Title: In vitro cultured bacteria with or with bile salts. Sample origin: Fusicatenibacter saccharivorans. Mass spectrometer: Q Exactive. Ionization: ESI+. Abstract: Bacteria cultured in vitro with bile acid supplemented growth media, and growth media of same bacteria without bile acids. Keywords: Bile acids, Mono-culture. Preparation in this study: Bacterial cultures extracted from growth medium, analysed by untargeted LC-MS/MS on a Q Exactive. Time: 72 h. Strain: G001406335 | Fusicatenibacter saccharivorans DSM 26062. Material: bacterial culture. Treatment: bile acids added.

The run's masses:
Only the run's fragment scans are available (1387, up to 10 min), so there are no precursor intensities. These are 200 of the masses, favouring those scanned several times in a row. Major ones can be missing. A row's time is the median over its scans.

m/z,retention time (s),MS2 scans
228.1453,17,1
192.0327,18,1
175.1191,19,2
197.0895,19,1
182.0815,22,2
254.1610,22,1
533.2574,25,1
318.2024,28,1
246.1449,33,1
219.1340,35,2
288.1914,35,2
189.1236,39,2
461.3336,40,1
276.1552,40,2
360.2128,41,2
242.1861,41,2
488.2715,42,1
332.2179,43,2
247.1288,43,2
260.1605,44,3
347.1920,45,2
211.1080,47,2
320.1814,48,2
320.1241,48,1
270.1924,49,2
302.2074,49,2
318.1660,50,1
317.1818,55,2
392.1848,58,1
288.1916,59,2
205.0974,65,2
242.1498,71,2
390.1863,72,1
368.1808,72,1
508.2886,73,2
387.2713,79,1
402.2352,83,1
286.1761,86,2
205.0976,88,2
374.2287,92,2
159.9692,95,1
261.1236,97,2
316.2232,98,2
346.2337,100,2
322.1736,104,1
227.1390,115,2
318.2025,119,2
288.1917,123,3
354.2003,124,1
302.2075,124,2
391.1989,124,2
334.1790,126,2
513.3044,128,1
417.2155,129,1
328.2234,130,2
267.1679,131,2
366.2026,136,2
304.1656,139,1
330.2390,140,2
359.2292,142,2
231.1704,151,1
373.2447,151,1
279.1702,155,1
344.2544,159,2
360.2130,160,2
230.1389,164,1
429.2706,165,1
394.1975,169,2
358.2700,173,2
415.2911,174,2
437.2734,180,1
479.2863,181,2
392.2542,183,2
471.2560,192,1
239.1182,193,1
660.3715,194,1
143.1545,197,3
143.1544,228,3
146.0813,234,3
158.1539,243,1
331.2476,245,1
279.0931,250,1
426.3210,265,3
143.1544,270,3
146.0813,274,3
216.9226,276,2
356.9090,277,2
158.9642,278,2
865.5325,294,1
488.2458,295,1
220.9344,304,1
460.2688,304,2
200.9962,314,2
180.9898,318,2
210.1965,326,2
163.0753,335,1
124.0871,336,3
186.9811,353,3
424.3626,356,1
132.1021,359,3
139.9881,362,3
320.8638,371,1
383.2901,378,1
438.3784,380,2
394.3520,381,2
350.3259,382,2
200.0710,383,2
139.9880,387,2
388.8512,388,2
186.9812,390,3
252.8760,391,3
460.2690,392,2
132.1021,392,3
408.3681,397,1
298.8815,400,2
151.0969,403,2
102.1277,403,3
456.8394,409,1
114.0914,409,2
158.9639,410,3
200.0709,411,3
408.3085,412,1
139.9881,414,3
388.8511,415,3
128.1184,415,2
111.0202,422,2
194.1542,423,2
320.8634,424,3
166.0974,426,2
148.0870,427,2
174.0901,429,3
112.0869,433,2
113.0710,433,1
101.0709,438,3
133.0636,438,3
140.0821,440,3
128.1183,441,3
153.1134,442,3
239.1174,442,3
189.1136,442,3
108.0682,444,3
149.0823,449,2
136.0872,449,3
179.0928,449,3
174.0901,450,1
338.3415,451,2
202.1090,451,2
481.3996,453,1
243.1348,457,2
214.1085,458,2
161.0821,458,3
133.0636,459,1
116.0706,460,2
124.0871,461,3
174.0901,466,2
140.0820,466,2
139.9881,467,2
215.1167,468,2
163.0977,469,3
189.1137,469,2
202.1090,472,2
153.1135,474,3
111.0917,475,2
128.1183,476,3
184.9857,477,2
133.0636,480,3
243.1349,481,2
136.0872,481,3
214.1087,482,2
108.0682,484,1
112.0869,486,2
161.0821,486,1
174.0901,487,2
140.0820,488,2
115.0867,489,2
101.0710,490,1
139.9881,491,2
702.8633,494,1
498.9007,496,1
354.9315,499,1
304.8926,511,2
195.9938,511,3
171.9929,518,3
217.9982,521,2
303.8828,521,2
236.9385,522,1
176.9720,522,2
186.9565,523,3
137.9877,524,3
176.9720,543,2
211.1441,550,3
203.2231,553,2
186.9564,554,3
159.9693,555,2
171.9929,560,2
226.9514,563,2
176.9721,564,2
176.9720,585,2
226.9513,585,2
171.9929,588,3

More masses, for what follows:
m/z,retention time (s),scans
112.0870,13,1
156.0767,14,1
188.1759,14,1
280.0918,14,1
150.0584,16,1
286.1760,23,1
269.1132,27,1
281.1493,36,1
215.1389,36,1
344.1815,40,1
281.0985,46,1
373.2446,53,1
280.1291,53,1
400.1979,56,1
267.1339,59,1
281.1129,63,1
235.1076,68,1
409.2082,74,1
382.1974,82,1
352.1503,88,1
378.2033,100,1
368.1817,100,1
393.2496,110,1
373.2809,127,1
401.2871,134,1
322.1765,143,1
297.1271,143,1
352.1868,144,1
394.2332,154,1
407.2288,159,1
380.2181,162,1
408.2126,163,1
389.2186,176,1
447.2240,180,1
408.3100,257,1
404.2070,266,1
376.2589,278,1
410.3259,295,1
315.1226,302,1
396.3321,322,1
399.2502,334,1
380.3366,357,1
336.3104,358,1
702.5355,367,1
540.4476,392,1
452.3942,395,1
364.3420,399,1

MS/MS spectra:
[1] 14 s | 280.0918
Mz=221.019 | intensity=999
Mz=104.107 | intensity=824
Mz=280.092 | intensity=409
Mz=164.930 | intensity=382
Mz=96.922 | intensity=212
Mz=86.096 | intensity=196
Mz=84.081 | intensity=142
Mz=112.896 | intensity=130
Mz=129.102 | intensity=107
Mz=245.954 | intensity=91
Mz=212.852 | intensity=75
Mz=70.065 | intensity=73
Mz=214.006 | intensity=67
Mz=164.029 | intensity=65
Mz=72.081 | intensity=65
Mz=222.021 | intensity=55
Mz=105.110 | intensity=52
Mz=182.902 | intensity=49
[M+Na]+ of C8H20NO6P; best candidate, uncertain: Glycero-3-phosphocholine, C[N+](C)(C)CCOP(=O)([O-])OCC(O)CO. A better scan would help confirm this.
Possible structures for C8H20NO6P [M+Na]+ (probability):
- 0.52 Glycero-3-phosphocholine, C[N+](C)(C)CCOP(=O)([O-])OCC(O)CO
- 0.13 beta-glycerylphosphocholine, C[N+](C)(C)CCOP(=O)([O-])OC(CO)CO
- 0.35 other
Fragment ions:
- m/z 280.092 C8H20NNaO6P+ precursor
- m/z 221.019 C5H11NaO6P+ loss of C3H9N
- m/z 104.107 C5H14NO+
- m/z 86.096 C5H12N+
- m/z 84.081 C5H10N+
- m/z 72.081 C4H10N+
- m/z 70.065 C4H8N+

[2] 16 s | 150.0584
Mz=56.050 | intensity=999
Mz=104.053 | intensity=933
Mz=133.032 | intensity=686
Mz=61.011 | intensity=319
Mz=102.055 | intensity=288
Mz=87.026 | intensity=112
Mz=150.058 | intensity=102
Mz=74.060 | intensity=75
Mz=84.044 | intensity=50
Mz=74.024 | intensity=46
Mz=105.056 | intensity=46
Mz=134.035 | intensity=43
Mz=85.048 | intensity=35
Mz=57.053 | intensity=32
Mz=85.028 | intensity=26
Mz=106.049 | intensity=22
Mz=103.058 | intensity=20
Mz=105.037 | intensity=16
Neutral formula C5H11NO2S ([M+H]+); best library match Methionine, SMILES CSCCC(N)C(=O)O. Class: Organic acids and derivatives > Carboxylic acids and derivatives.
Fragment ions:
- m/z 150.058 C5H12NO2S+ precursor
- m/z 133.032 C5H9O2S+ loss of NH3
- m/z 105.037 C4H9OS+ loss of CH3NO
- m/z 104.053 C4H10NS+ loss of CH2O2
- m/z 102.055 C4H8NO2+ loss of CH4S
- m/z 87.026 C4H7S+ loss of CH5NO2
- m/z 85.028 C4H5O2+
- m/z 84.044 C4H6NO+
- m/z 74.060 C3H8NO+ loss of C2H4OS
- m/z 74.024 C2H4NO2+ loss of C3H8S
- m/z 61.011 C2H5S+ loss of C3H7NO2
- m/z 56.050 C3H6N+ loss of C2H6O2S

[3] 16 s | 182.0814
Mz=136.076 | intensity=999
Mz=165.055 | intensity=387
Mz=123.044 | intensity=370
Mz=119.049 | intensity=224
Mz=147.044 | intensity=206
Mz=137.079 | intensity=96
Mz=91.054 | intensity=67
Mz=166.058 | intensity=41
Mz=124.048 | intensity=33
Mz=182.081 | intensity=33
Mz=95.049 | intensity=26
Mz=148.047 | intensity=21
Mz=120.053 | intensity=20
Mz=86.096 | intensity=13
[M+H]+ of Tyrosine (C9H11NO3); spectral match. NC(Cc1ccc(O)cc1)C(=O)O.
Fragment ions:
- m/z 182.081 C9H12NO3+ precursor
- m/z 165.055 C9H9O3+ loss of NH3
- m/z 147.044 C9H7O2+ loss of H2O + NH3
- m/z 136.076 C8H10NO+ loss of CH2O2
- m/z 123.044 C7H7O2+ loss of C2H5NO
- m/z 119.049 C8H7O+ loss of CH5NO2
- m/z 95.049 C6H7O+ loss of C3H5NO2
- m/z 91.054 C7H7+ loss of C2H5NO3

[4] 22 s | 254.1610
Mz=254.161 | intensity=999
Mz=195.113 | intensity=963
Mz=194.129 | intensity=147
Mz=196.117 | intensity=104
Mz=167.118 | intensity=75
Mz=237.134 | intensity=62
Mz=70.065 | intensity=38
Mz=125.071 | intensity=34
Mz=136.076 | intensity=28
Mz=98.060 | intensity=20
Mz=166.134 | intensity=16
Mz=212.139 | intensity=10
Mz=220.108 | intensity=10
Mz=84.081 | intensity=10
[M+H]+ of C11H19N5O2; a weak lead is Verpacamide A, NC(N)=NCCCC1NC(=O)C2CCCN2C1=O or something close to it. Likely class: Carboxylic acids and derivatives.
Fragment ions:
- m/z 254.161 C11H20N5O2+ precursor
- m/z 237.134 C11H17N4O2+ loss of NH3
- m/z 195.113 C10H15N2O2+ loss of CH5N3
- m/z 194.129 C10H16N3O+ loss of CH4N2O
- m/z 167.118 C9H15N2O+ loss of C2H5N3O

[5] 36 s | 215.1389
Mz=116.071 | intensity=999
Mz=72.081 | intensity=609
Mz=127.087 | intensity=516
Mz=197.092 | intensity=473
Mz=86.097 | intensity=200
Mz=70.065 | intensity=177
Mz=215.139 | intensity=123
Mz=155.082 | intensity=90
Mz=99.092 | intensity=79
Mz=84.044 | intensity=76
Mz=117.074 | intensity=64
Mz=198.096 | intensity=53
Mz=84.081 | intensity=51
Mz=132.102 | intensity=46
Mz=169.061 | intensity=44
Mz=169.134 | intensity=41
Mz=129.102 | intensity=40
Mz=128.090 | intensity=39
C10H18N2O3, [M+H]+: Valylproline or an isomer (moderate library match). CC(C)C(N)C(=O)N1CCCC1C(=O)O.
Fragment ions:
- m/z 215.139 C10H19N2O3+ precursor
- m/z 129.102 C6H13N2O+ loss of C4H6O2
- m/z 127.087 C6H11N2O+ loss of C4H8O2
- m/z 116.071 C5H10NO2+ loss of C5H9NO
- m/z 86.097 C5H12N+
- m/z 84.081 C5H10N+
- m/z 84.044 C4H6NO+
- m/z 72.081 C4H10N+
- m/z 70.065 C4H8N+

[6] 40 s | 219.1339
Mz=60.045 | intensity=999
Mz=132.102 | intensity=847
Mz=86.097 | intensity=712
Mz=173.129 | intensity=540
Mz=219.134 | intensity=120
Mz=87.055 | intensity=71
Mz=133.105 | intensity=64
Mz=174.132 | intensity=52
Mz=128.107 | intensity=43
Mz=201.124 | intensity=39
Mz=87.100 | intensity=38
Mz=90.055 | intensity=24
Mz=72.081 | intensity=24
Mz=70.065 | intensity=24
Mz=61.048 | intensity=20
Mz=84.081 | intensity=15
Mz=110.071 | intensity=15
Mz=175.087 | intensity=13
Neutral formula C9H18N2O4 ([M+H]+); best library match Serylleucine, SMILES CC(C)CC(NC(=O)C(N)CO)C(=O)O. A positional isomer or stereoisomer could give the same spectrum. Belongs to Organic acids and derivatives > Carboxylic acids and derivatives.
Fragment ions:
- m/z 219.134 C9H19N2O4+ precursor
- m/z 201.124 C9H17N2O3+ loss of H2O
- m/z 173.129 C8H17N2O2+ loss of CH2O2
- m/z 132.102 C6H14NO2+ loss of C3H5NO2
- m/z 128.107 C7H14NO+ loss of C2H5NO3
- m/z 90.055 C3H8NO2+
- m/z 87.055 C3H7N2O+
- m/z 86.097 C5H12N+
- m/z 72.081 C4H10N+
- m/z 70.065 C4H8N+
- m/z 60.045 C2H6NO+

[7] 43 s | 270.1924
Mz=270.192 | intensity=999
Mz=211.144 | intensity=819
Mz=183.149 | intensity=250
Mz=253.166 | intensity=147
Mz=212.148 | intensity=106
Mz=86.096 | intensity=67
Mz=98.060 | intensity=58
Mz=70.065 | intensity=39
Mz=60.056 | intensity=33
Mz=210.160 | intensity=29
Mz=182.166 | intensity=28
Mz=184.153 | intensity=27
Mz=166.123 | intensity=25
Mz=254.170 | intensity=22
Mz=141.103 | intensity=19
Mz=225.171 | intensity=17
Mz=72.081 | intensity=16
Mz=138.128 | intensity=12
[M+H]+ of C12H23N5O2; a weak lead is cyclo(L-Leu-Arg), CC(C)CC1NC(=O)C(CCCNC(=N)N)NC1=O or something close to it. Likely class: Carboxylic acids and derivatives.
Possible structures for C12H23N5O2 [M+H]+ (probability):
- 0.36 cyclo(L-Leu-Arg), CC(C)CC1NC(=O)C(CCCNC(=N)N)NC1=O
- 0.08 CCC(C)C1NC(=O)C(CCCNC(=N)N)NC1=O (in silico)
- 0.56 other
Fragment ions:
- m/z 270.192 C12H24N5O2+ precursor
- m/z 253.166 C12H21N4O2+ loss of NH3
- m/z 211.144 C11H19N2O2+ loss of CH5N3
- m/z 183.149 C10H19N2O+ loss of C2H5N3O
- m/z 98.060 C5H8NO+
- m/z 86.096 C5H12N+
- m/z 70.065 C4H8N+

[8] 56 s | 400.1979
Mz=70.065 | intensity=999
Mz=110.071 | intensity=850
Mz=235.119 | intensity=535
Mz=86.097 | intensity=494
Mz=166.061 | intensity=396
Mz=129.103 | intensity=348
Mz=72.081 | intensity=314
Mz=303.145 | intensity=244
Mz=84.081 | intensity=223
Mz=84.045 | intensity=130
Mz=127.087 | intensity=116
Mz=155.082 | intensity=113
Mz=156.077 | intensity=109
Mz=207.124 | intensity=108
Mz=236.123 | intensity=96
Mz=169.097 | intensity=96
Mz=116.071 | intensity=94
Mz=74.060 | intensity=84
[M+H]+ of C20H25N5O4; probably O=C(O)C(Cc1ccccc1)NC(=O)C(Cc1cnc[nH]1)NC(=O)C1CCCN1 or a near isomer. Likely class: Polypeptides.
Fragment ions:
- m/z 303.145 C15H19N4O3+ loss of C5H7NO
- m/z 235.119 C11H15N4O2+
- m/z 207.124 C10H15N4O+
- m/z 169.097 C8H13N2O2+
- m/z 166.061 C7H8N3O2+
- m/z 156.077 C6H10N3O2+
- m/z 155.082 C7H11N2O2+
- m/z 129.103 C6H13N2O+
- m/z 127.087 C6H11N2O+
- m/z 116.071 C5H10NO2+
- m/z 110.071 C5H8N3+
- m/z 86.097 C5H12N+
- m/z 84.081 C5H10N+
- m/z 84.045 C4H6NO+
- m/z 74.060 C3H8NO+
- m/z 72.081 C4H10N+
- m/z 70.065 C4H8N+

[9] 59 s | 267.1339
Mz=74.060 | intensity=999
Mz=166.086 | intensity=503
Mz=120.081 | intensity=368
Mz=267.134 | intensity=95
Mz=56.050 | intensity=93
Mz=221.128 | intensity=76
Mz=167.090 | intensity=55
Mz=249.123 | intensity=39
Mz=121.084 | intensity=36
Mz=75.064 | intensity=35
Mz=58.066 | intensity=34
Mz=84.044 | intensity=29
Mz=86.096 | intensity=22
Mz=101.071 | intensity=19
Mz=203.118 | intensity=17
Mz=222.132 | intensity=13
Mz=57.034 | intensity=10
Putatively H-Thr-Phe-OH (C13H18N2O4, [M+H]+): CC(O)C(N)C(=O)NC(Cc1ccccc1)C(=O)O. (Organic acids and derivatives > Carboxylic acids and derivatives).
Fragment ions:
- m/z 267.134 C13H19N2O4+ precursor
- m/z 249.123 C13H17N2O3+ loss of H2O
- m/z 221.128 C12H17N2O2+ loss of CH2O2
- m/z 203.118 C12H15N2O+ loss of CH2O2 + H2O
- m/z 166.086 C9H12NO2+ (piece *NC(Cc1ccccc1)C(=O)O)
- m/z 120.081 C8H10N+ phenylalanine immonium
- m/z 101.071 C4H9N2O+
- m/z 86.096 C5H12N+
- m/z 84.044 C4H6NO+
- m/z 74.060 C3H8NO+
- m/z 58.066 C3H8N+
- m/z 57.034 C3H5O+
- m/z 56.050 C3H6N+

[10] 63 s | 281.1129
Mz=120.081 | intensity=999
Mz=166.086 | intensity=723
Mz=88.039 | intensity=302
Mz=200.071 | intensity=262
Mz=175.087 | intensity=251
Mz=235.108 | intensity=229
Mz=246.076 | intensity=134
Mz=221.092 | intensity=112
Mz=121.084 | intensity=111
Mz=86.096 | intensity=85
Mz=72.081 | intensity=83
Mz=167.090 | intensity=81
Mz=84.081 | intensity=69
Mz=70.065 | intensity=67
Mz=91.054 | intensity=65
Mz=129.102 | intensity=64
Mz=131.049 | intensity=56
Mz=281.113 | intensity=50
Putatively Asp-Phe (C13H16N2O5, [M+H]+): c1cccc(CC(N=C(O)C(N)CC(=O)O)C(=O)O)c1 Regioisomers cannot be ruled out by MS2. Class: Organic acids and derivatives > Carboxylic acids and derivatives.
Fragment ions:
- m/z 281.113 C13H17N2O5+ precursor
- m/z 246.076 C13H12NO4+ loss of H2O + NH3
- m/z 235.108 C12H15N2O3+ loss of CH2O2
- m/z 221.092 C11H13N2O3+ (piece *C(N)C(O)=NC(Cc1ccccc1)C(=O)O)
- m/z 200.071 C12H10NO2+
- m/z 175.087 C10H11N2O+
- m/z 166.086 C9H12NO2+
- m/z 131.049 C9H7O+
- m/z 120.081 C8H10N+ phenylalanine immonium
- m/z 91.054 C7H7+ benzyl/tropylium
- m/z 88.039 C3H6NO2+

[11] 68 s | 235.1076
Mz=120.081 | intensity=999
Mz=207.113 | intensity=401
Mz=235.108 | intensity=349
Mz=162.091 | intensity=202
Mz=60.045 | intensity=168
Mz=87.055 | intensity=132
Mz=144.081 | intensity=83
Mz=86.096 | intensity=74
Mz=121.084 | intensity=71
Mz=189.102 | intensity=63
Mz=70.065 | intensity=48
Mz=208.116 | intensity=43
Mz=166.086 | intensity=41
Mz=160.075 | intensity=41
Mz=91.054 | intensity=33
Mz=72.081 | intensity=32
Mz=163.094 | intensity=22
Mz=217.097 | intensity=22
[M+H]+ of C12H14N2O3; a weak lead is CYCLO(-PHE-SER), O=C1NC(Cc2ccccc2)C(=O)NC1CO or something close to it. Likely class: Carboxylic acids and derivatives.
Fragment ions:
- m/z 235.108 C12H15N2O3+ precursor
- m/z 207.113 C11H15N2O2+ loss of CO
- m/z 189.102 C11H13N2O+ loss of CH2O2
- m/z 166.086 C9H12NO2+ loss of C3H3NO
- m/z 162.091 C10H12NO+ loss of C2H3NO2
- m/z 160.075 C10H10NO+ loss of C2H5NO2
- m/z 144.081 C10H10N+ loss of C2H5NO3
- m/z 120.081 C8H10N+
- m/z 87.055 C3H7N2O+
- m/z 70.065 C4H8N+
- m/z 60.045 C2H6NO+

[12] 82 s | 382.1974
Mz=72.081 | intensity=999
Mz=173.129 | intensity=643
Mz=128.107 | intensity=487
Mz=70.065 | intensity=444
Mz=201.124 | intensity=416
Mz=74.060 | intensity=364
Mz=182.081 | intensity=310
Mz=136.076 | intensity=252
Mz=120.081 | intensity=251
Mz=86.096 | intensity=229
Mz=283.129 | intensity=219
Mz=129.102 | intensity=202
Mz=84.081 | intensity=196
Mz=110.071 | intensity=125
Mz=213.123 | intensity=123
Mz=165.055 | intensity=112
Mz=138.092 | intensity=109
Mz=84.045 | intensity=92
[M+H]+ of C18H27N3O6; a weak lead is Val-Thr-Tyr, CC(C)C(N)C(=O)NC(C(=O)NC(Cc1ccc(O)cc1)C(=O)O)C(C)O or something close to it. Likely class: Polypeptides.
Fragment ions:
- m/z 283.129 C13H19N2O5+ loss of C5H9NO
- m/z 213.123 C10H17N2O3+
- m/z 201.124 C9H17N2O3+
- m/z 182.081 C9H12NO3+
- m/z 173.129 C8H17N2O2+
- m/z 165.055 C9H9O3+
- m/z 138.092 C8H12NO+
- m/z 136.076 C8H10NO+
- m/z 129.102 C6H13N2O+
- m/z 128.107 C7H14NO+
- m/z 120.081 C8H10N+
- m/z 110.071 C5H8N3+
- m/z 86.096 C5H12N+
- m/z 84.081 C5H10N+
- m/z 84.045 C4H6NO+
- m/z 74.060 C3H8NO+
- m/z 72.081 C4H10N+
- m/z 70.065 C4H8N+

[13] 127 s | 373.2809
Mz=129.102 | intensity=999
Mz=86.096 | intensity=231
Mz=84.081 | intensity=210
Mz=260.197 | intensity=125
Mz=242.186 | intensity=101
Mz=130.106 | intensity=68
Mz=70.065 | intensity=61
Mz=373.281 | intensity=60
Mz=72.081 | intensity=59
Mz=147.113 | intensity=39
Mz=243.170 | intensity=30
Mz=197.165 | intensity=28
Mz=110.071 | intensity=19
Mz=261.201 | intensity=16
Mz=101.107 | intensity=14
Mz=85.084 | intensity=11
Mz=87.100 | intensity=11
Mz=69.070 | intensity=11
[M+H]+ of C18H36N4O4; a weak lead is Lys-Ile-Leu, CCC(C)C(NC(=O)C(N)CCCCN)C(=O)NC(CC(C)C)C(=O)O or something close to it.
Fragment ions:
- m/z 373.281 C18H37N4O4+ precursor
- m/z 260.197 C12H26N3O3+
- m/z 242.186 C12H24N3O2+
- m/z 129.102 C6H13N2O+
- m/z 86.096 C5H12N+
- m/z 84.081 C5H10N+
- m/z 72.081 C4H10N+
- m/z 70.065 C4H8N+

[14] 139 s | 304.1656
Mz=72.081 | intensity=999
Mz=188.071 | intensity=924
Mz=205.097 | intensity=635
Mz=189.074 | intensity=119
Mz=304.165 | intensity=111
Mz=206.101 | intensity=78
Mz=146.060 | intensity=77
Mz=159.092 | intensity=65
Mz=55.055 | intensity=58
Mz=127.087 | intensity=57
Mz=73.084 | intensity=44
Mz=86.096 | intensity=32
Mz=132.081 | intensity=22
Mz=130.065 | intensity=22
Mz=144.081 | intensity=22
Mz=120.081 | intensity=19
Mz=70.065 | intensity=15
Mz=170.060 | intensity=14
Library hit: Val-trp; C16H21N3O3; [M+H]+; CC(C)C(N)C(=O)NC(Cc1c[nH]c2ccccc12)C(=O)O. Compound class: Carboxylic acids and derivatives.
Fragment ions:
- m/z 304.165 C16H22N3O3+ precursor
- m/z 205.097 C11H13N2O2+ (piece *NC(Cc1c[nH]c2ccccc12)C(=O)O)
- m/z 188.071 C11H10NO2+ (piece *C(Cc1c[nH]c2ccccc12)C(=O)O)
- m/z 170.060 C11H8NO+
- m/z 159.092 C10H11N2+ tryptophan immonium
- m/z 146.060 C9H8NO+
- m/z 144.081 C10H10N+
- m/z 132.081 C9H10N+ (piece *Cc1c[nH]c2ccccc12)
- m/z 130.065 C9H8N+ indolylmethyl (quinolinium)
- m/z 127.087 C6H11N2O+
- m/z 120.081 C8H10N+
- m/z 86.096 C5H12N+
- m/z 72.081 C4H10N+ valine immonium
- m/z 70.065 C4H8N+
- m/z 55.055 C4H7+

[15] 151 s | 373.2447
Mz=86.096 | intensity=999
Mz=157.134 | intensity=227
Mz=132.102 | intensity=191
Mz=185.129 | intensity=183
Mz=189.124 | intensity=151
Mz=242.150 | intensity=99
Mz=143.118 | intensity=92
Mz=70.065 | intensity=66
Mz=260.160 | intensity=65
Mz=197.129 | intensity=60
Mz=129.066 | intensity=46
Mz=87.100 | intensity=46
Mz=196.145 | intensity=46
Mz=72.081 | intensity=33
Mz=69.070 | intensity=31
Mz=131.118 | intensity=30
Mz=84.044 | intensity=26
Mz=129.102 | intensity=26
[M+H]+ of C17H32N4O5; a weak lead is Gln-Leu-Ile, CCC(C)C(NC(=O)C(CC(C)C)NC(=O)C(N)CCC(N)=O)C(=O)O or something close to it. Likely class: Carboxylic acids and derivatives.
Fragment ions:
- m/z 260.160 C11H22N3O4+
- m/z 242.150 C11H20N3O3+
- m/z 197.129 C10H17N2O2+
- m/z 196.145 C10H18N3O+
- m/z 189.124 C8H17N2O3+
- m/z 185.129 C9H17N2O2+
- m/z 157.134 C8H17N2O+
- m/z 143.118 C7H15N2O+
- m/z 132.102 C6H14NO2+
- m/z 129.066 C5H9N2O2+
- m/z 86.096 C5H12N+
- m/z 70.065 C4H8N+

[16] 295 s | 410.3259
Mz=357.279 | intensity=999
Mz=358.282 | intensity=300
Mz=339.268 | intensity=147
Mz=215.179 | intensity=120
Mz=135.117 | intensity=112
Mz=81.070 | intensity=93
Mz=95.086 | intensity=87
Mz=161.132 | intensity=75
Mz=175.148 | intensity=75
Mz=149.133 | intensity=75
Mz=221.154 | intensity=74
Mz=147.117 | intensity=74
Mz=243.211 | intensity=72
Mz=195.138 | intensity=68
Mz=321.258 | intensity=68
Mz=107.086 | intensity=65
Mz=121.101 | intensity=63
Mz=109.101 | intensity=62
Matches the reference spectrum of Deoxycholic acid. Formula C24H40O4, ion [M+NH4]+, structure CC(CCC(=O)O)C1CCC2C3CCC4CC(O)CCC4(C)C3CC(O)C12C. Ambiguous: ChenoDeoxyCholic acid (CC(CCC(=O)O)C1CCC2C3C(O)CC4CC(O)CCC4(C)C3CCC12C) fits too. Compound class: Steroids and steroid derivatives.
Fragment ions:
- m/z 357.279 C24H37O2+ loss of 2 H2O + NH3
- m/z 339.268 C24H35O+
- m/z 321.258 C24H33+
- m/z 221.154 C14H21O2+
- m/z 215.179 C16H23+
- m/z 195.138 C12H19O2+
- m/z 175.148 C13H19+
- m/z 161.132 C12H17+
- m/z 149.133 C11H17+
- m/z 147.117 C11H15+
- m/z 135.117 C10H15+
- m/z 121.101 C9H13+
- m/z 109.101 C8H13+
- m/z 107.086 C8H11+
- m/z 95.086 C7H11+
- m/z 81.070 C6H9+

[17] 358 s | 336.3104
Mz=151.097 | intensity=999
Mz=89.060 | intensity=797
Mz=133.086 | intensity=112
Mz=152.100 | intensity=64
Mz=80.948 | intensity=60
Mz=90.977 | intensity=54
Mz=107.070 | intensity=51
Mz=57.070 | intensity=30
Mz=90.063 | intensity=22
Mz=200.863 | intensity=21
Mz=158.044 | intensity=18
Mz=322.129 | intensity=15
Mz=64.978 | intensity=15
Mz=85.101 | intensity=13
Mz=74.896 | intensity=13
[M+NH4]+ of C18H38O4; probably Triethylene Glycol Monododecyl Ether, CCCCCCCCCCCCOCCOCCOCCO or a near isomer. Likely class: Organooxygen compounds.
Fragment ions:
- m/z 151.097 C6H15O4+
- m/z 107.070 C4H11O3+

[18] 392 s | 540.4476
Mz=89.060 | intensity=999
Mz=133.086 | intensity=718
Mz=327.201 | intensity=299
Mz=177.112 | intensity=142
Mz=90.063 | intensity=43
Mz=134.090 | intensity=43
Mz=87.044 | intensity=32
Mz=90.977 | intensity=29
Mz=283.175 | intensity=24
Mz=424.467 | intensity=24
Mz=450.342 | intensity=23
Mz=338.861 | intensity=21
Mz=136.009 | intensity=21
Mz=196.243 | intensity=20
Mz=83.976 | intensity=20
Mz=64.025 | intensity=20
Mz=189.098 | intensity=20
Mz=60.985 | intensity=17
[M+NH4]+ of C28H58O8; a weak lead is CCCCCCCCCCCCCCOCCOCCOCCOCCOCCOCCOCCO or something close to it.
Fragment ions:
- m/z 327.201 C14H31O8+

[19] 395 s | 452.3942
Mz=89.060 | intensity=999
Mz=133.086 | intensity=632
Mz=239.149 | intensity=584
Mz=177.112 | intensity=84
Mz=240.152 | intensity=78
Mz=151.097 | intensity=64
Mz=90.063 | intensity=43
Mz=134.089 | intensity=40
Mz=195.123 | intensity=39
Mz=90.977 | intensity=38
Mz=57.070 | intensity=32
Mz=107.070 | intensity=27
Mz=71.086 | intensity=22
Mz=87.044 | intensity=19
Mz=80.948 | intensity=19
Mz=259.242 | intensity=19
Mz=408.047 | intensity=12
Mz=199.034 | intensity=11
[M+NH4]+ of C24H50O6; probably CCCCCCCCCCCCCCOCCOCCOCCOCCOCCO or a near isomer.
Fragment ions:
- m/z 239.149 C10H23O6+
- m/z 151.097 C6H15O4+

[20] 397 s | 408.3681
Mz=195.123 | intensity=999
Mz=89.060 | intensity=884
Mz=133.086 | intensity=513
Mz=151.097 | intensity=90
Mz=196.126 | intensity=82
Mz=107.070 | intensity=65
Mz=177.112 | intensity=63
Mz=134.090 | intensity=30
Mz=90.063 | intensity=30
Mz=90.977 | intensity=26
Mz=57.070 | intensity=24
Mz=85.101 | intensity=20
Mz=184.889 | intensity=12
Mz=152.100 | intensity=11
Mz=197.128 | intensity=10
[M+NH4]+ of C22H46O5; a weak lead is 2-[2-[2-(2-tetradecoxyethoxy)ethoxy]ethoxy]ethanol, CCCCCCCCCCCCCCOCCOCCOCCOCCO or something close to it. Likely class: Organooxygen compounds.
Fragment ions:
- m/z 195.123 C8H19O5+
- m/z 151.097 C6H15O4+
- m/z 107.070 C4H11O3+

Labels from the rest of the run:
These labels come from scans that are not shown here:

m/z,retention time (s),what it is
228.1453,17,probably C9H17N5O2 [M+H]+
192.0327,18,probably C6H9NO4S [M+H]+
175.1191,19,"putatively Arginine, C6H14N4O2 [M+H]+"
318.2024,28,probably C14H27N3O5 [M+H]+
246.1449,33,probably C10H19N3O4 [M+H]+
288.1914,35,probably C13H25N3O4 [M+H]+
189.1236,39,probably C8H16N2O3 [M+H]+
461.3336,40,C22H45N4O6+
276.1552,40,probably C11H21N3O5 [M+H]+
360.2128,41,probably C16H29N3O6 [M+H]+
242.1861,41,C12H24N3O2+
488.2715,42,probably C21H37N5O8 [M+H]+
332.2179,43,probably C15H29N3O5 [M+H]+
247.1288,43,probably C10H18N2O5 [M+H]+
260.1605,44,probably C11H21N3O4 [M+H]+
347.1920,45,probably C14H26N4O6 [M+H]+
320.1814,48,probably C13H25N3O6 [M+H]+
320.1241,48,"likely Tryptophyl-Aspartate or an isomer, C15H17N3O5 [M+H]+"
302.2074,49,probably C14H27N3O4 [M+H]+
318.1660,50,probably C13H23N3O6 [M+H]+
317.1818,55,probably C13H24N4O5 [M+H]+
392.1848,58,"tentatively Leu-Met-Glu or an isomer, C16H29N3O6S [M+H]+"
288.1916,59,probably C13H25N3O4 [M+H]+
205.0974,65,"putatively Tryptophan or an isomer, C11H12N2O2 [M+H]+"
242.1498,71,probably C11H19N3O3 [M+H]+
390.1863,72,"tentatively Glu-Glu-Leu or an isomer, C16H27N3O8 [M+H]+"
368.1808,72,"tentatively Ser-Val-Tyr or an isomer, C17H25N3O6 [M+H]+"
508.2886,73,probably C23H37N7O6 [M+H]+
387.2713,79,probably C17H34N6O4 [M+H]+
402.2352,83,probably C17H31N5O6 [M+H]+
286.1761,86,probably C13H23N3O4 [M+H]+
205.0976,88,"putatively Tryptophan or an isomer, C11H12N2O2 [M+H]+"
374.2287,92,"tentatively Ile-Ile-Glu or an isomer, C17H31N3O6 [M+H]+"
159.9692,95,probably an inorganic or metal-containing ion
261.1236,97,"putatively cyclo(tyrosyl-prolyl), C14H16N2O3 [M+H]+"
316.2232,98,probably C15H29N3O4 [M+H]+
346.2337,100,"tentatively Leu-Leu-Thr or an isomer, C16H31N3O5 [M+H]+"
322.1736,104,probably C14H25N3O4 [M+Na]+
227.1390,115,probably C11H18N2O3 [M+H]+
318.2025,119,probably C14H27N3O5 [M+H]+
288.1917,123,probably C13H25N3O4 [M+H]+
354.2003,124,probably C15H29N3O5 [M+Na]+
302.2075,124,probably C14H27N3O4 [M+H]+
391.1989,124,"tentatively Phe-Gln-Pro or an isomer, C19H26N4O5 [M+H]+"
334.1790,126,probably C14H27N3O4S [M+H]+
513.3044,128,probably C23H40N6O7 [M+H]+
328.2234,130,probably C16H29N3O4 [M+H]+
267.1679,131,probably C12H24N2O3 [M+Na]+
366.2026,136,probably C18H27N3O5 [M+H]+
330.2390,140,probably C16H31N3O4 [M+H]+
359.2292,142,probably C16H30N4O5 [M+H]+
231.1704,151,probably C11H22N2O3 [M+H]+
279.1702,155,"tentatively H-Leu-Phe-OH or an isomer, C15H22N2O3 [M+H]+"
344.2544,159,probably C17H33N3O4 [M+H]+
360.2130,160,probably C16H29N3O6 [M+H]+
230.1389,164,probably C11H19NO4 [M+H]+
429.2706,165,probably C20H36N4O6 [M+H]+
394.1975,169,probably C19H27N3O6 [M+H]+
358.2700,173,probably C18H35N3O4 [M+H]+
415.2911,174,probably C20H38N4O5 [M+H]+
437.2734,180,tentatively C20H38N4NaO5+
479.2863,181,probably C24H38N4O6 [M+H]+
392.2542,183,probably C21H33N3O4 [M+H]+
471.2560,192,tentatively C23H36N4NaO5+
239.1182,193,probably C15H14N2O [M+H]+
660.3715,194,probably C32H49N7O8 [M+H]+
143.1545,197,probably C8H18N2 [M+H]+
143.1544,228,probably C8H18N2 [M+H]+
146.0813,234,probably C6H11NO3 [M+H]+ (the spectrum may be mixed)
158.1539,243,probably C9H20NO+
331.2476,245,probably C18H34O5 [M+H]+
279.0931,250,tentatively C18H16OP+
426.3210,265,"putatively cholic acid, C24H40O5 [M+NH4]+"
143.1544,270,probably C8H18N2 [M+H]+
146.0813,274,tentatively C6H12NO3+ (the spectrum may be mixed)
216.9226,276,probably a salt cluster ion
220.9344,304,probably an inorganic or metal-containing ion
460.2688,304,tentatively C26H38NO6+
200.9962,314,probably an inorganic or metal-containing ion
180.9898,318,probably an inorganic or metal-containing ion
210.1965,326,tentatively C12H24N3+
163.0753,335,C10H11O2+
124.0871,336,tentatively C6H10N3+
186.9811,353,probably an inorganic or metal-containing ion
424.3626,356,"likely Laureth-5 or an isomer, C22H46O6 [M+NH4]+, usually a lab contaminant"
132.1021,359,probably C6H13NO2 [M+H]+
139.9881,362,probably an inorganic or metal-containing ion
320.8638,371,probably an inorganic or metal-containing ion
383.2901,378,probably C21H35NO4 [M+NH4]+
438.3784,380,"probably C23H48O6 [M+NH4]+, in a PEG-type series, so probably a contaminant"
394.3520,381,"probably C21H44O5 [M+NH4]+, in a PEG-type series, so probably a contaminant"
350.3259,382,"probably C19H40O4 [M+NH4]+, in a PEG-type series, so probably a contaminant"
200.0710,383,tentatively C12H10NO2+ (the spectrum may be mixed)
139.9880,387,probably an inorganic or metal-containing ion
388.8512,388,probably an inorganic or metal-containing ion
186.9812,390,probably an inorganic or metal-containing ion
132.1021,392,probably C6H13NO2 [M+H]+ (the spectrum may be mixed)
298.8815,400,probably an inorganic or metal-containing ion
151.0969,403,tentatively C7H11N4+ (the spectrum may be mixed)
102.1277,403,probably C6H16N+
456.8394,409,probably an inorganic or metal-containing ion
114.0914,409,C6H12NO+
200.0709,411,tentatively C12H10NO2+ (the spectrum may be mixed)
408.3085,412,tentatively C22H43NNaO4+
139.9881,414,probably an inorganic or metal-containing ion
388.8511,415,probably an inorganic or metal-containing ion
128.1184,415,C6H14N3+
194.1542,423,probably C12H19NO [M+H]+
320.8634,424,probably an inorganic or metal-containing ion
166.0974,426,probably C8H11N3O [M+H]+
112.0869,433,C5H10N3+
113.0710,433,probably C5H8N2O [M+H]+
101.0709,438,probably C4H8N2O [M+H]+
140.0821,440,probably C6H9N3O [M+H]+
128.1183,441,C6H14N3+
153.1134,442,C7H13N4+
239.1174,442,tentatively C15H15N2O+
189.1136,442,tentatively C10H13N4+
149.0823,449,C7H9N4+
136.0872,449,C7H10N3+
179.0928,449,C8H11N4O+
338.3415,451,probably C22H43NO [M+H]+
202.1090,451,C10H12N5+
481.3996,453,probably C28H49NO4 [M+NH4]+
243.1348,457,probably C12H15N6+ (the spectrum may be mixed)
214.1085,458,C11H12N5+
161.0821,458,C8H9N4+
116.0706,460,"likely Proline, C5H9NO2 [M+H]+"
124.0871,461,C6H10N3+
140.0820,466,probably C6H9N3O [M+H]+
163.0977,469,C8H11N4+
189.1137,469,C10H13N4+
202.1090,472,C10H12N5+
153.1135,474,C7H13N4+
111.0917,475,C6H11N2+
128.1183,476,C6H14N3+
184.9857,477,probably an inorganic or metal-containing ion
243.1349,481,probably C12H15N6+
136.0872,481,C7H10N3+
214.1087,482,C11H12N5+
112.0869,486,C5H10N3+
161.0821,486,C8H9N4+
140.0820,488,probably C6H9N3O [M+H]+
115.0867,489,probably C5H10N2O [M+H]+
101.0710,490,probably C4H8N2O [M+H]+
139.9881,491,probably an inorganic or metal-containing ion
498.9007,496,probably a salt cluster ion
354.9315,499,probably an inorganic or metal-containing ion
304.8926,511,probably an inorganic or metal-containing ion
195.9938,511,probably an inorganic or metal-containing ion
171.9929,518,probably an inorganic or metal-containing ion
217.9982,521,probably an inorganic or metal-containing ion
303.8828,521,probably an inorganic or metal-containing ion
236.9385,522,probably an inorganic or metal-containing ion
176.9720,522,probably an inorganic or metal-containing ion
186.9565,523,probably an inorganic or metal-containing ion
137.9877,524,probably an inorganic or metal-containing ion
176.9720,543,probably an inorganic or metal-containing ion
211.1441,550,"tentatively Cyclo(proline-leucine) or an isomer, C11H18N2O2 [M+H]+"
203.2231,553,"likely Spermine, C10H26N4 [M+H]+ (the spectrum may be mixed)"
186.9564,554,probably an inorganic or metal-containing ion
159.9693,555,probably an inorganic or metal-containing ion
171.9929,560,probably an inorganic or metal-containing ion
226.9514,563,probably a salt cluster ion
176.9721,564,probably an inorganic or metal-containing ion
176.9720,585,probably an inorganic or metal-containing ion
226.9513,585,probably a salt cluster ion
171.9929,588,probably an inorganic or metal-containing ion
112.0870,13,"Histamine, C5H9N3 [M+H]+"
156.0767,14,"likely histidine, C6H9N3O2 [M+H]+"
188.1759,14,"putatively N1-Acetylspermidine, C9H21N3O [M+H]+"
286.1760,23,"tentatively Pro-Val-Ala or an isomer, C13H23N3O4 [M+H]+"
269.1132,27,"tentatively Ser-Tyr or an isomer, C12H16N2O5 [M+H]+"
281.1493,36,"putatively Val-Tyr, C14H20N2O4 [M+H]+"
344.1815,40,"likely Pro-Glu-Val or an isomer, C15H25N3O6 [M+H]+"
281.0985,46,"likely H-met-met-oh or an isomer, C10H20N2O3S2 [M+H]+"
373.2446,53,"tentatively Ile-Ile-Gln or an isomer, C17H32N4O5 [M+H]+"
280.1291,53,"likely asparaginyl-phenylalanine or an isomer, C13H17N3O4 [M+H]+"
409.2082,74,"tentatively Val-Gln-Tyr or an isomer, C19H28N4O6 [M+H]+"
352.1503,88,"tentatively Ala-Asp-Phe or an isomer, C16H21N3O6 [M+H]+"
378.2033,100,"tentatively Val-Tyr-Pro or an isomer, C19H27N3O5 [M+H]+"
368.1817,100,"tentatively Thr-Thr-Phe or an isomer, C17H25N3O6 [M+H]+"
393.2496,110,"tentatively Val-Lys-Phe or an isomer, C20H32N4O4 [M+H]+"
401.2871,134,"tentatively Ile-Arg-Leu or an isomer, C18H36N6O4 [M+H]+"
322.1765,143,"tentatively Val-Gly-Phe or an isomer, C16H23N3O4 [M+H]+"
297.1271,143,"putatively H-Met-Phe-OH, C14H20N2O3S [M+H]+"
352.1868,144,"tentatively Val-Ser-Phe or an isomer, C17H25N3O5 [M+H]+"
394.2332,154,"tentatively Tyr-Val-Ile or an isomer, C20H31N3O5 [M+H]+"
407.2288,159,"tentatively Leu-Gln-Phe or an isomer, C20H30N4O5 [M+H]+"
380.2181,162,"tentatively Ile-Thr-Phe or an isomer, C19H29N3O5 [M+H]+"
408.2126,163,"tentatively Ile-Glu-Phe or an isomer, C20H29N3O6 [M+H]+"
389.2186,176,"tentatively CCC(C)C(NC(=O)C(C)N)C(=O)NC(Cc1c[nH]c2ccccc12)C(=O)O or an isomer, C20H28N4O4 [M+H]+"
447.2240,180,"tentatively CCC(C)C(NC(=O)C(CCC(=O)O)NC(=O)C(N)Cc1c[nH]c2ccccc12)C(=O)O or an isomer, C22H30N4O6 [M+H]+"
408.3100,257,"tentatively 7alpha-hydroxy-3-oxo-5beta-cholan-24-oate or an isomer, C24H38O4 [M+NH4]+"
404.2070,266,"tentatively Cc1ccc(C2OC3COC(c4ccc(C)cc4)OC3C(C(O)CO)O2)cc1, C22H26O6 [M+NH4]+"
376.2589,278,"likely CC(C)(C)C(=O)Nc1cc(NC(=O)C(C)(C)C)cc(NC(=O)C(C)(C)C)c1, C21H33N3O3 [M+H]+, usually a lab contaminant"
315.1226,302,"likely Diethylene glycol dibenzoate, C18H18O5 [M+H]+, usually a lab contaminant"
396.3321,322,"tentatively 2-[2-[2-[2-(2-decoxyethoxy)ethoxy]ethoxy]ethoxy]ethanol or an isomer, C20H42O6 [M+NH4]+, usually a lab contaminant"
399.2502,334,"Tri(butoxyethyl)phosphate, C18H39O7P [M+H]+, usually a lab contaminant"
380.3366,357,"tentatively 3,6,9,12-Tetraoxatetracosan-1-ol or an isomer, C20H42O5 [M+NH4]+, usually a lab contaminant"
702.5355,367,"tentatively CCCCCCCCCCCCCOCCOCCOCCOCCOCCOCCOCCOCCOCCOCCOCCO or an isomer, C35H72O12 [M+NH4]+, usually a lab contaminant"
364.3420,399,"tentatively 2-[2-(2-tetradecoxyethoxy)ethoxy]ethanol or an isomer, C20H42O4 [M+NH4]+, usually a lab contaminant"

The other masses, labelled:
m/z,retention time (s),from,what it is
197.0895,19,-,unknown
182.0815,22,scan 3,"putatively Tyrosine, C9H11NO3 [M+H]+"
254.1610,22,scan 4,"tentatively Verpacamide A or an isomer, C11H19N5O2 [M+H]+"
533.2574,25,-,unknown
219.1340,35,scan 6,"putatively Serylleucine or an isomer, C9H18N2O4 [M+H]+"
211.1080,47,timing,probably [M+H-2H2O]+ of the molecule that gives 247.1288 (C10H18N2O5)
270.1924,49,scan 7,"tentatively cyclo(L-Leu-Arg) or an isomer, C12H23N5O2 [M+H]+"
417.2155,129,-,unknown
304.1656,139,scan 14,"putatively Val-trp, C16H21N3O3 [M+H]+"
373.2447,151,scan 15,"tentatively Gln-Leu-Ile or an isomer, C17H32N4O5 [M+H]+"
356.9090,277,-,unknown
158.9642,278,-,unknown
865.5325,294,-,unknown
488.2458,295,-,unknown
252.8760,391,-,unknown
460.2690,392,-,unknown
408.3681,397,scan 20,"tentatively 2-[2-[2-(2-tetradecoxyethoxy)ethoxy]ethoxy]ethanol or an isomer, C22H46O5 [M+NH4]+, usually a lab contaminant"
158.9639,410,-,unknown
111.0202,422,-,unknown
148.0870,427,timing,probably [M+H-H2O]+ of the molecule that gives 166.0974 (C8H11N3O)
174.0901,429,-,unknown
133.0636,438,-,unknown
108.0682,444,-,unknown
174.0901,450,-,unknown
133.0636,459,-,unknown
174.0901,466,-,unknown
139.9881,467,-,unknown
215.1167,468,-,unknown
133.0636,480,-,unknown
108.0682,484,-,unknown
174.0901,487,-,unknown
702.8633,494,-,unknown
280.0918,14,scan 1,"tentatively Glycero-3-phosphocholine, C8H20NO6P [M+Na]+"
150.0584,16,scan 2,"putatively Methionine, C5H11NO2S [M+H]+"
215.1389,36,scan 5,"tentatively Valylproline or an isomer, C10H18N2O3 [M+H]+"
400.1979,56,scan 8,"likely O=C(O)C(Cc1ccccc1)NC(=O)C(Cc1cnc[nH]1)NC(=O)C1CCCN1 or an isomer, C20H25N5O4 [M+H]+"
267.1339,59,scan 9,"putatively H-Thr-Phe-OH, C13H18N2O4 [M+H]+"
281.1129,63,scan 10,"putatively Asp-Phe, C13H16N2O5 [M+H]+"
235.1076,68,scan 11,"tentatively CYCLO(-PHE-SER) or an isomer, C12H14N2O3 [M+H]+"
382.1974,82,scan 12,"tentatively Val-Thr-Tyr or an isomer, C18H27N3O6 [M+H]+"
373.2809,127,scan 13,"tentatively Lys-Ile-Leu or an isomer, C18H36N4O4 [M+H]+"
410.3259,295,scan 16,"putatively Deoxycholic acid or an isomer, C24H40O4 [M+NH4]+"
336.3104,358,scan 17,"likely Triethylene Glycol Monododecyl Ether or an isomer, C18H38O4 [M+NH4]+, usually a lab contaminant"
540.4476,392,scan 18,"tentatively CCCCCCCCCCCCCCOCCOCCOCCOCCOCCOCCOCCO or an isomer, C28H58O8 [M+NH4]+, usually a lab contaminant"
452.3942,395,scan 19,"likely CCCCCCCCCCCCCCOCCOCCOCCOCCOCCO or an isomer, C24H50O6 [M+NH4]+, usually a lab contaminant"

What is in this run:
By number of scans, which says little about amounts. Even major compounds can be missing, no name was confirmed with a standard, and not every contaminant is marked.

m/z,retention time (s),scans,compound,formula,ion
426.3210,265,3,putatively cholic acid,C24H40O5,[M+NH4]+
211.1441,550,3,tentatively Cyclo(proline-leucine) or an isomer,C11H18N2O2,[M+H]+
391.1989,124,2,tentatively Phe-Gln-Pro or an isomer,C19H26N4O5,[M+H]+
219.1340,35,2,putatively Serylleucine or an isomer,C9H18N2O4,[M+H]+
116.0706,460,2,likely Proline,C5H9NO2,[M+H]+
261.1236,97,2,putatively cyclo(tyrosyl-prolyl),C14H16N2O3,[M+H]+
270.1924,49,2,tentatively cyclo(L-Leu-Arg) or an isomer,C12H23N5O2,[M+H]+
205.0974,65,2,putatively Tryptophan or an isomer,C11H12N2O2,[M+H]+
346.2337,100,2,tentatively Leu-Leu-Thr or an isomer,C16H31N3O5,[M+H]+
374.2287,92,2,tentatively Ile-Ile-Glu or an isomer,C17H31N3O6,[M+H]+
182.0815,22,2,putatively Tyrosine,C9H11NO3,[M+H]+
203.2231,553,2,likely Spermine (the spectrum may be mixed),C10H26N4,[M+H]+
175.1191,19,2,putatively Arginine,C6H14N4O2,[M+H]+
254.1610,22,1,tentatively Verpacamide A or an isomer,C11H19N5O2,[M+H]+
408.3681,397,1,"tentatively 2-[2-[2-(2-tetradecoxyethoxy)ethoxy]ethoxy]ethanol or an isomer, usually a lab contaminant",C22H46O5,[M+NH4]+
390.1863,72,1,tentatively Glu-Glu-Leu or an isomer,C16H27N3O8,[M+H]+
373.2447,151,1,tentatively Gln-Leu-Ile or an isomer,C17H32N4O5,[M+H]+
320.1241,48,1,likely Tryptophyl-Aspartate or an isomer,C15H17N3O5,[M+H]+
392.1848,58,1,tentatively Leu-Met-Glu or an isomer,C16H29N3O6S,[M+H]+
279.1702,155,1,tentatively H-Leu-Phe-OH or an isomer,C15H22N2O3,[M+H]+
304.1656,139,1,putatively Val-trp,C16H21N3O3,[M+H]+
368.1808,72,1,tentatively Ser-Val-Tyr or an isomer,C17H25N3O6,[M+H]+
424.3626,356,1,"likely Laureth-5 or an isomer, usually a lab contaminant",C22H46O6,[M+NH4]+
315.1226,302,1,"likely Diethylene glycol dibenzoate, usually a lab contaminant",C18H18O5,[M+H]+
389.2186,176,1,tentatively CCC(C)C(NC(=O)C(C)N)C(=O)NC(Cc1c[nH]c2ccccc12)C(=O)O or an isomer,C20H28N4O4,[M+H]+
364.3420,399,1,"tentatively 2-[2-(2-tetradecoxyethoxy)ethoxy]ethanol or an isomer, usually a lab contaminant",C20H42O4,[M+NH4]+
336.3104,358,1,"likely Triethylene Glycol Monododecyl Ether or an isomer, usually a lab contaminant",C18H38O4,[M+NH4]+
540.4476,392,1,"tentatively CCCCCCCCCCCCCCOCCOCCOCCOCCOCCOCCOCCO or an isomer, usually a lab contaminant",C28H58O8,[M+NH4]+
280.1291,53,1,likely asparaginyl-phenylalanine or an isomer,C13H17N3O4,[M+H]+
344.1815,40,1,likely Pro-Glu-Val or an isomer,C15H25N3O6,[M+H]+
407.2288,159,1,tentatively Leu-Gln-Phe or an isomer,C20H30N4O5,[M+H]+
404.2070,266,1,tentatively Cc1ccc(C2OC3COC(c4ccc(C)cc4)OC3C(C(O)CO)O2)cc1,C22H26O6,[M+NH4]+
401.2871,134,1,tentatively Ile-Arg-Leu or an isomer,C18H36N6O4,[M+H]+
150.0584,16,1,putatively Methionine,C5H11NO2S,[M+H]+
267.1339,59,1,putatively H-Thr-Phe-OH,C13H18N2O4,[M+H]+
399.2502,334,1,"Tri(butoxyethyl)phosphate, usually a lab contaminant",C18H39O7P,[M+H]+
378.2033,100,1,tentatively Val-Tyr-Pro or an isomer,C19H27N3O5,[M+H]+
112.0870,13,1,Histamine,C5H9N3,[M+H]+
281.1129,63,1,putatively Asp-Phe,C13H16N2O5,[M+H]+
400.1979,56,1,likely O=C(O)C(Cc1ccccc1)NC(=O)C(Cc1cnc[nH]1)NC(=O)C1CCCN1 or an isomer,C20H25N5O4,[M+H]+
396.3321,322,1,"tentatively 2-[2-[2-[2-(2-decoxyethoxy)ethoxy]ethoxy]ethoxy]ethanol or an isomer, usually a lab contaminant",C20H42O6,[M+NH4]+
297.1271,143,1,putatively H-Met-Phe-OH,C14H20N2O3S,[M+H]+
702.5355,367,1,"tentatively CCCCCCCCCCCCCOCCOCCOCCOCCOCCOCCOCCOCCOCCOCCOCCO or an isomer, usually a lab contaminant",C35H72O12,[M+NH4]+
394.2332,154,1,tentatively Tyr-Val-Ile or an isomer,C20H31N3O5,[M+H]+
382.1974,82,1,tentatively Val-Thr-Tyr or an isomer,C18H27N3O6,[M+H]+
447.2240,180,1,tentatively CCC(C)C(NC(=O)C(CCC(=O)O)NC(=O)C(N)Cc1c[nH]c2ccccc12)C(=O)O or an isomer,C22H30N4O6,[M+H]+
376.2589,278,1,"likely CC(C)(C)C(=O)Nc1cc(NC(=O)C(C)(C)C)cc(NC(=O)C(C)(C)C)c1, usually a lab contaminant",C21H33N3O3,[M+H]+
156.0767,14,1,likely histidine,C6H9N3O2,[M+H]+
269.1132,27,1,tentatively Ser-Tyr or an isomer,C12H16N2O5,[M+H]+
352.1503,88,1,tentatively Ala-Asp-Phe or an isomer,C16H21N3O6,[M+H]+
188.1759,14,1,putatively N1-Acetylspermidine,C9H21N3O,[M+H]+
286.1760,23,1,tentatively Pro-Val-Ala or an isomer,C13H23N3O4,[M+H]+
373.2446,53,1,tentatively Ile-Ile-Gln or an isomer,C17H32N4O5,[M+H]+
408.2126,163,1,tentatively Ile-Glu-Phe or an isomer,C20H29N3O6,[M+H]+
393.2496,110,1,tentatively Val-Lys-Phe or an isomer,C20H32N4O4,[M+H]+
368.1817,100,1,tentatively Thr-Thr-Phe or an isomer,C17H25N3O6,[M+H]+
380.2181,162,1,tentatively Ile-Thr-Phe or an isomer,C19H29N3O5,[M+H]+
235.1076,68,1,tentatively CYCLO(-PHE-SER) or an isomer,C12H14N2O3,[M+H]+
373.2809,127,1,tentatively Lys-Ile-Leu or an isomer,C18H36N4O4,[M+H]+
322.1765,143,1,tentatively Val-Gly-Phe or an isomer,C16H23N3O4,[M+H]+
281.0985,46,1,likely H-met-met-oh or an isomer,C10H20N2O3S2,[M+H]+
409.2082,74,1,tentatively Val-Gln-Tyr or an isomer,C19H28N4O6,[M+H]+
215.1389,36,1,tentatively Valylproline or an isomer,C10H18N2O3,[M+H]+
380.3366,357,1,"tentatively 3,6,9,12-Tetraoxatetracosan-1-ol or an isomer, usually a lab contaminant",C20H42O5,[M+NH4]+
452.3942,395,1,"likely CCCCCCCCCCCCCCOCCOCCOCCOCCOCCO or an isomer, usually a lab contaminant",C24H50O6,[M+NH4]+
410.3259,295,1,putatively Deoxycholic acid or an isomer,C24H40O4,[M+NH4]+
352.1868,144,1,tentatively Val-Ser-Phe or an isomer,C17H25N3O5,[M+H]+
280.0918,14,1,tentatively Glycero-3-phosphocholine,C8H20NO6P,[M+Na]+
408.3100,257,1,tentatively 7alpha-hydroxy-3-oxo-5beta-cholan-24-oate or an isomer,C24H38O4,[M+NH4]+
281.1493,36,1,putatively Val-Tyr,C14H20N2O4,[M+H]+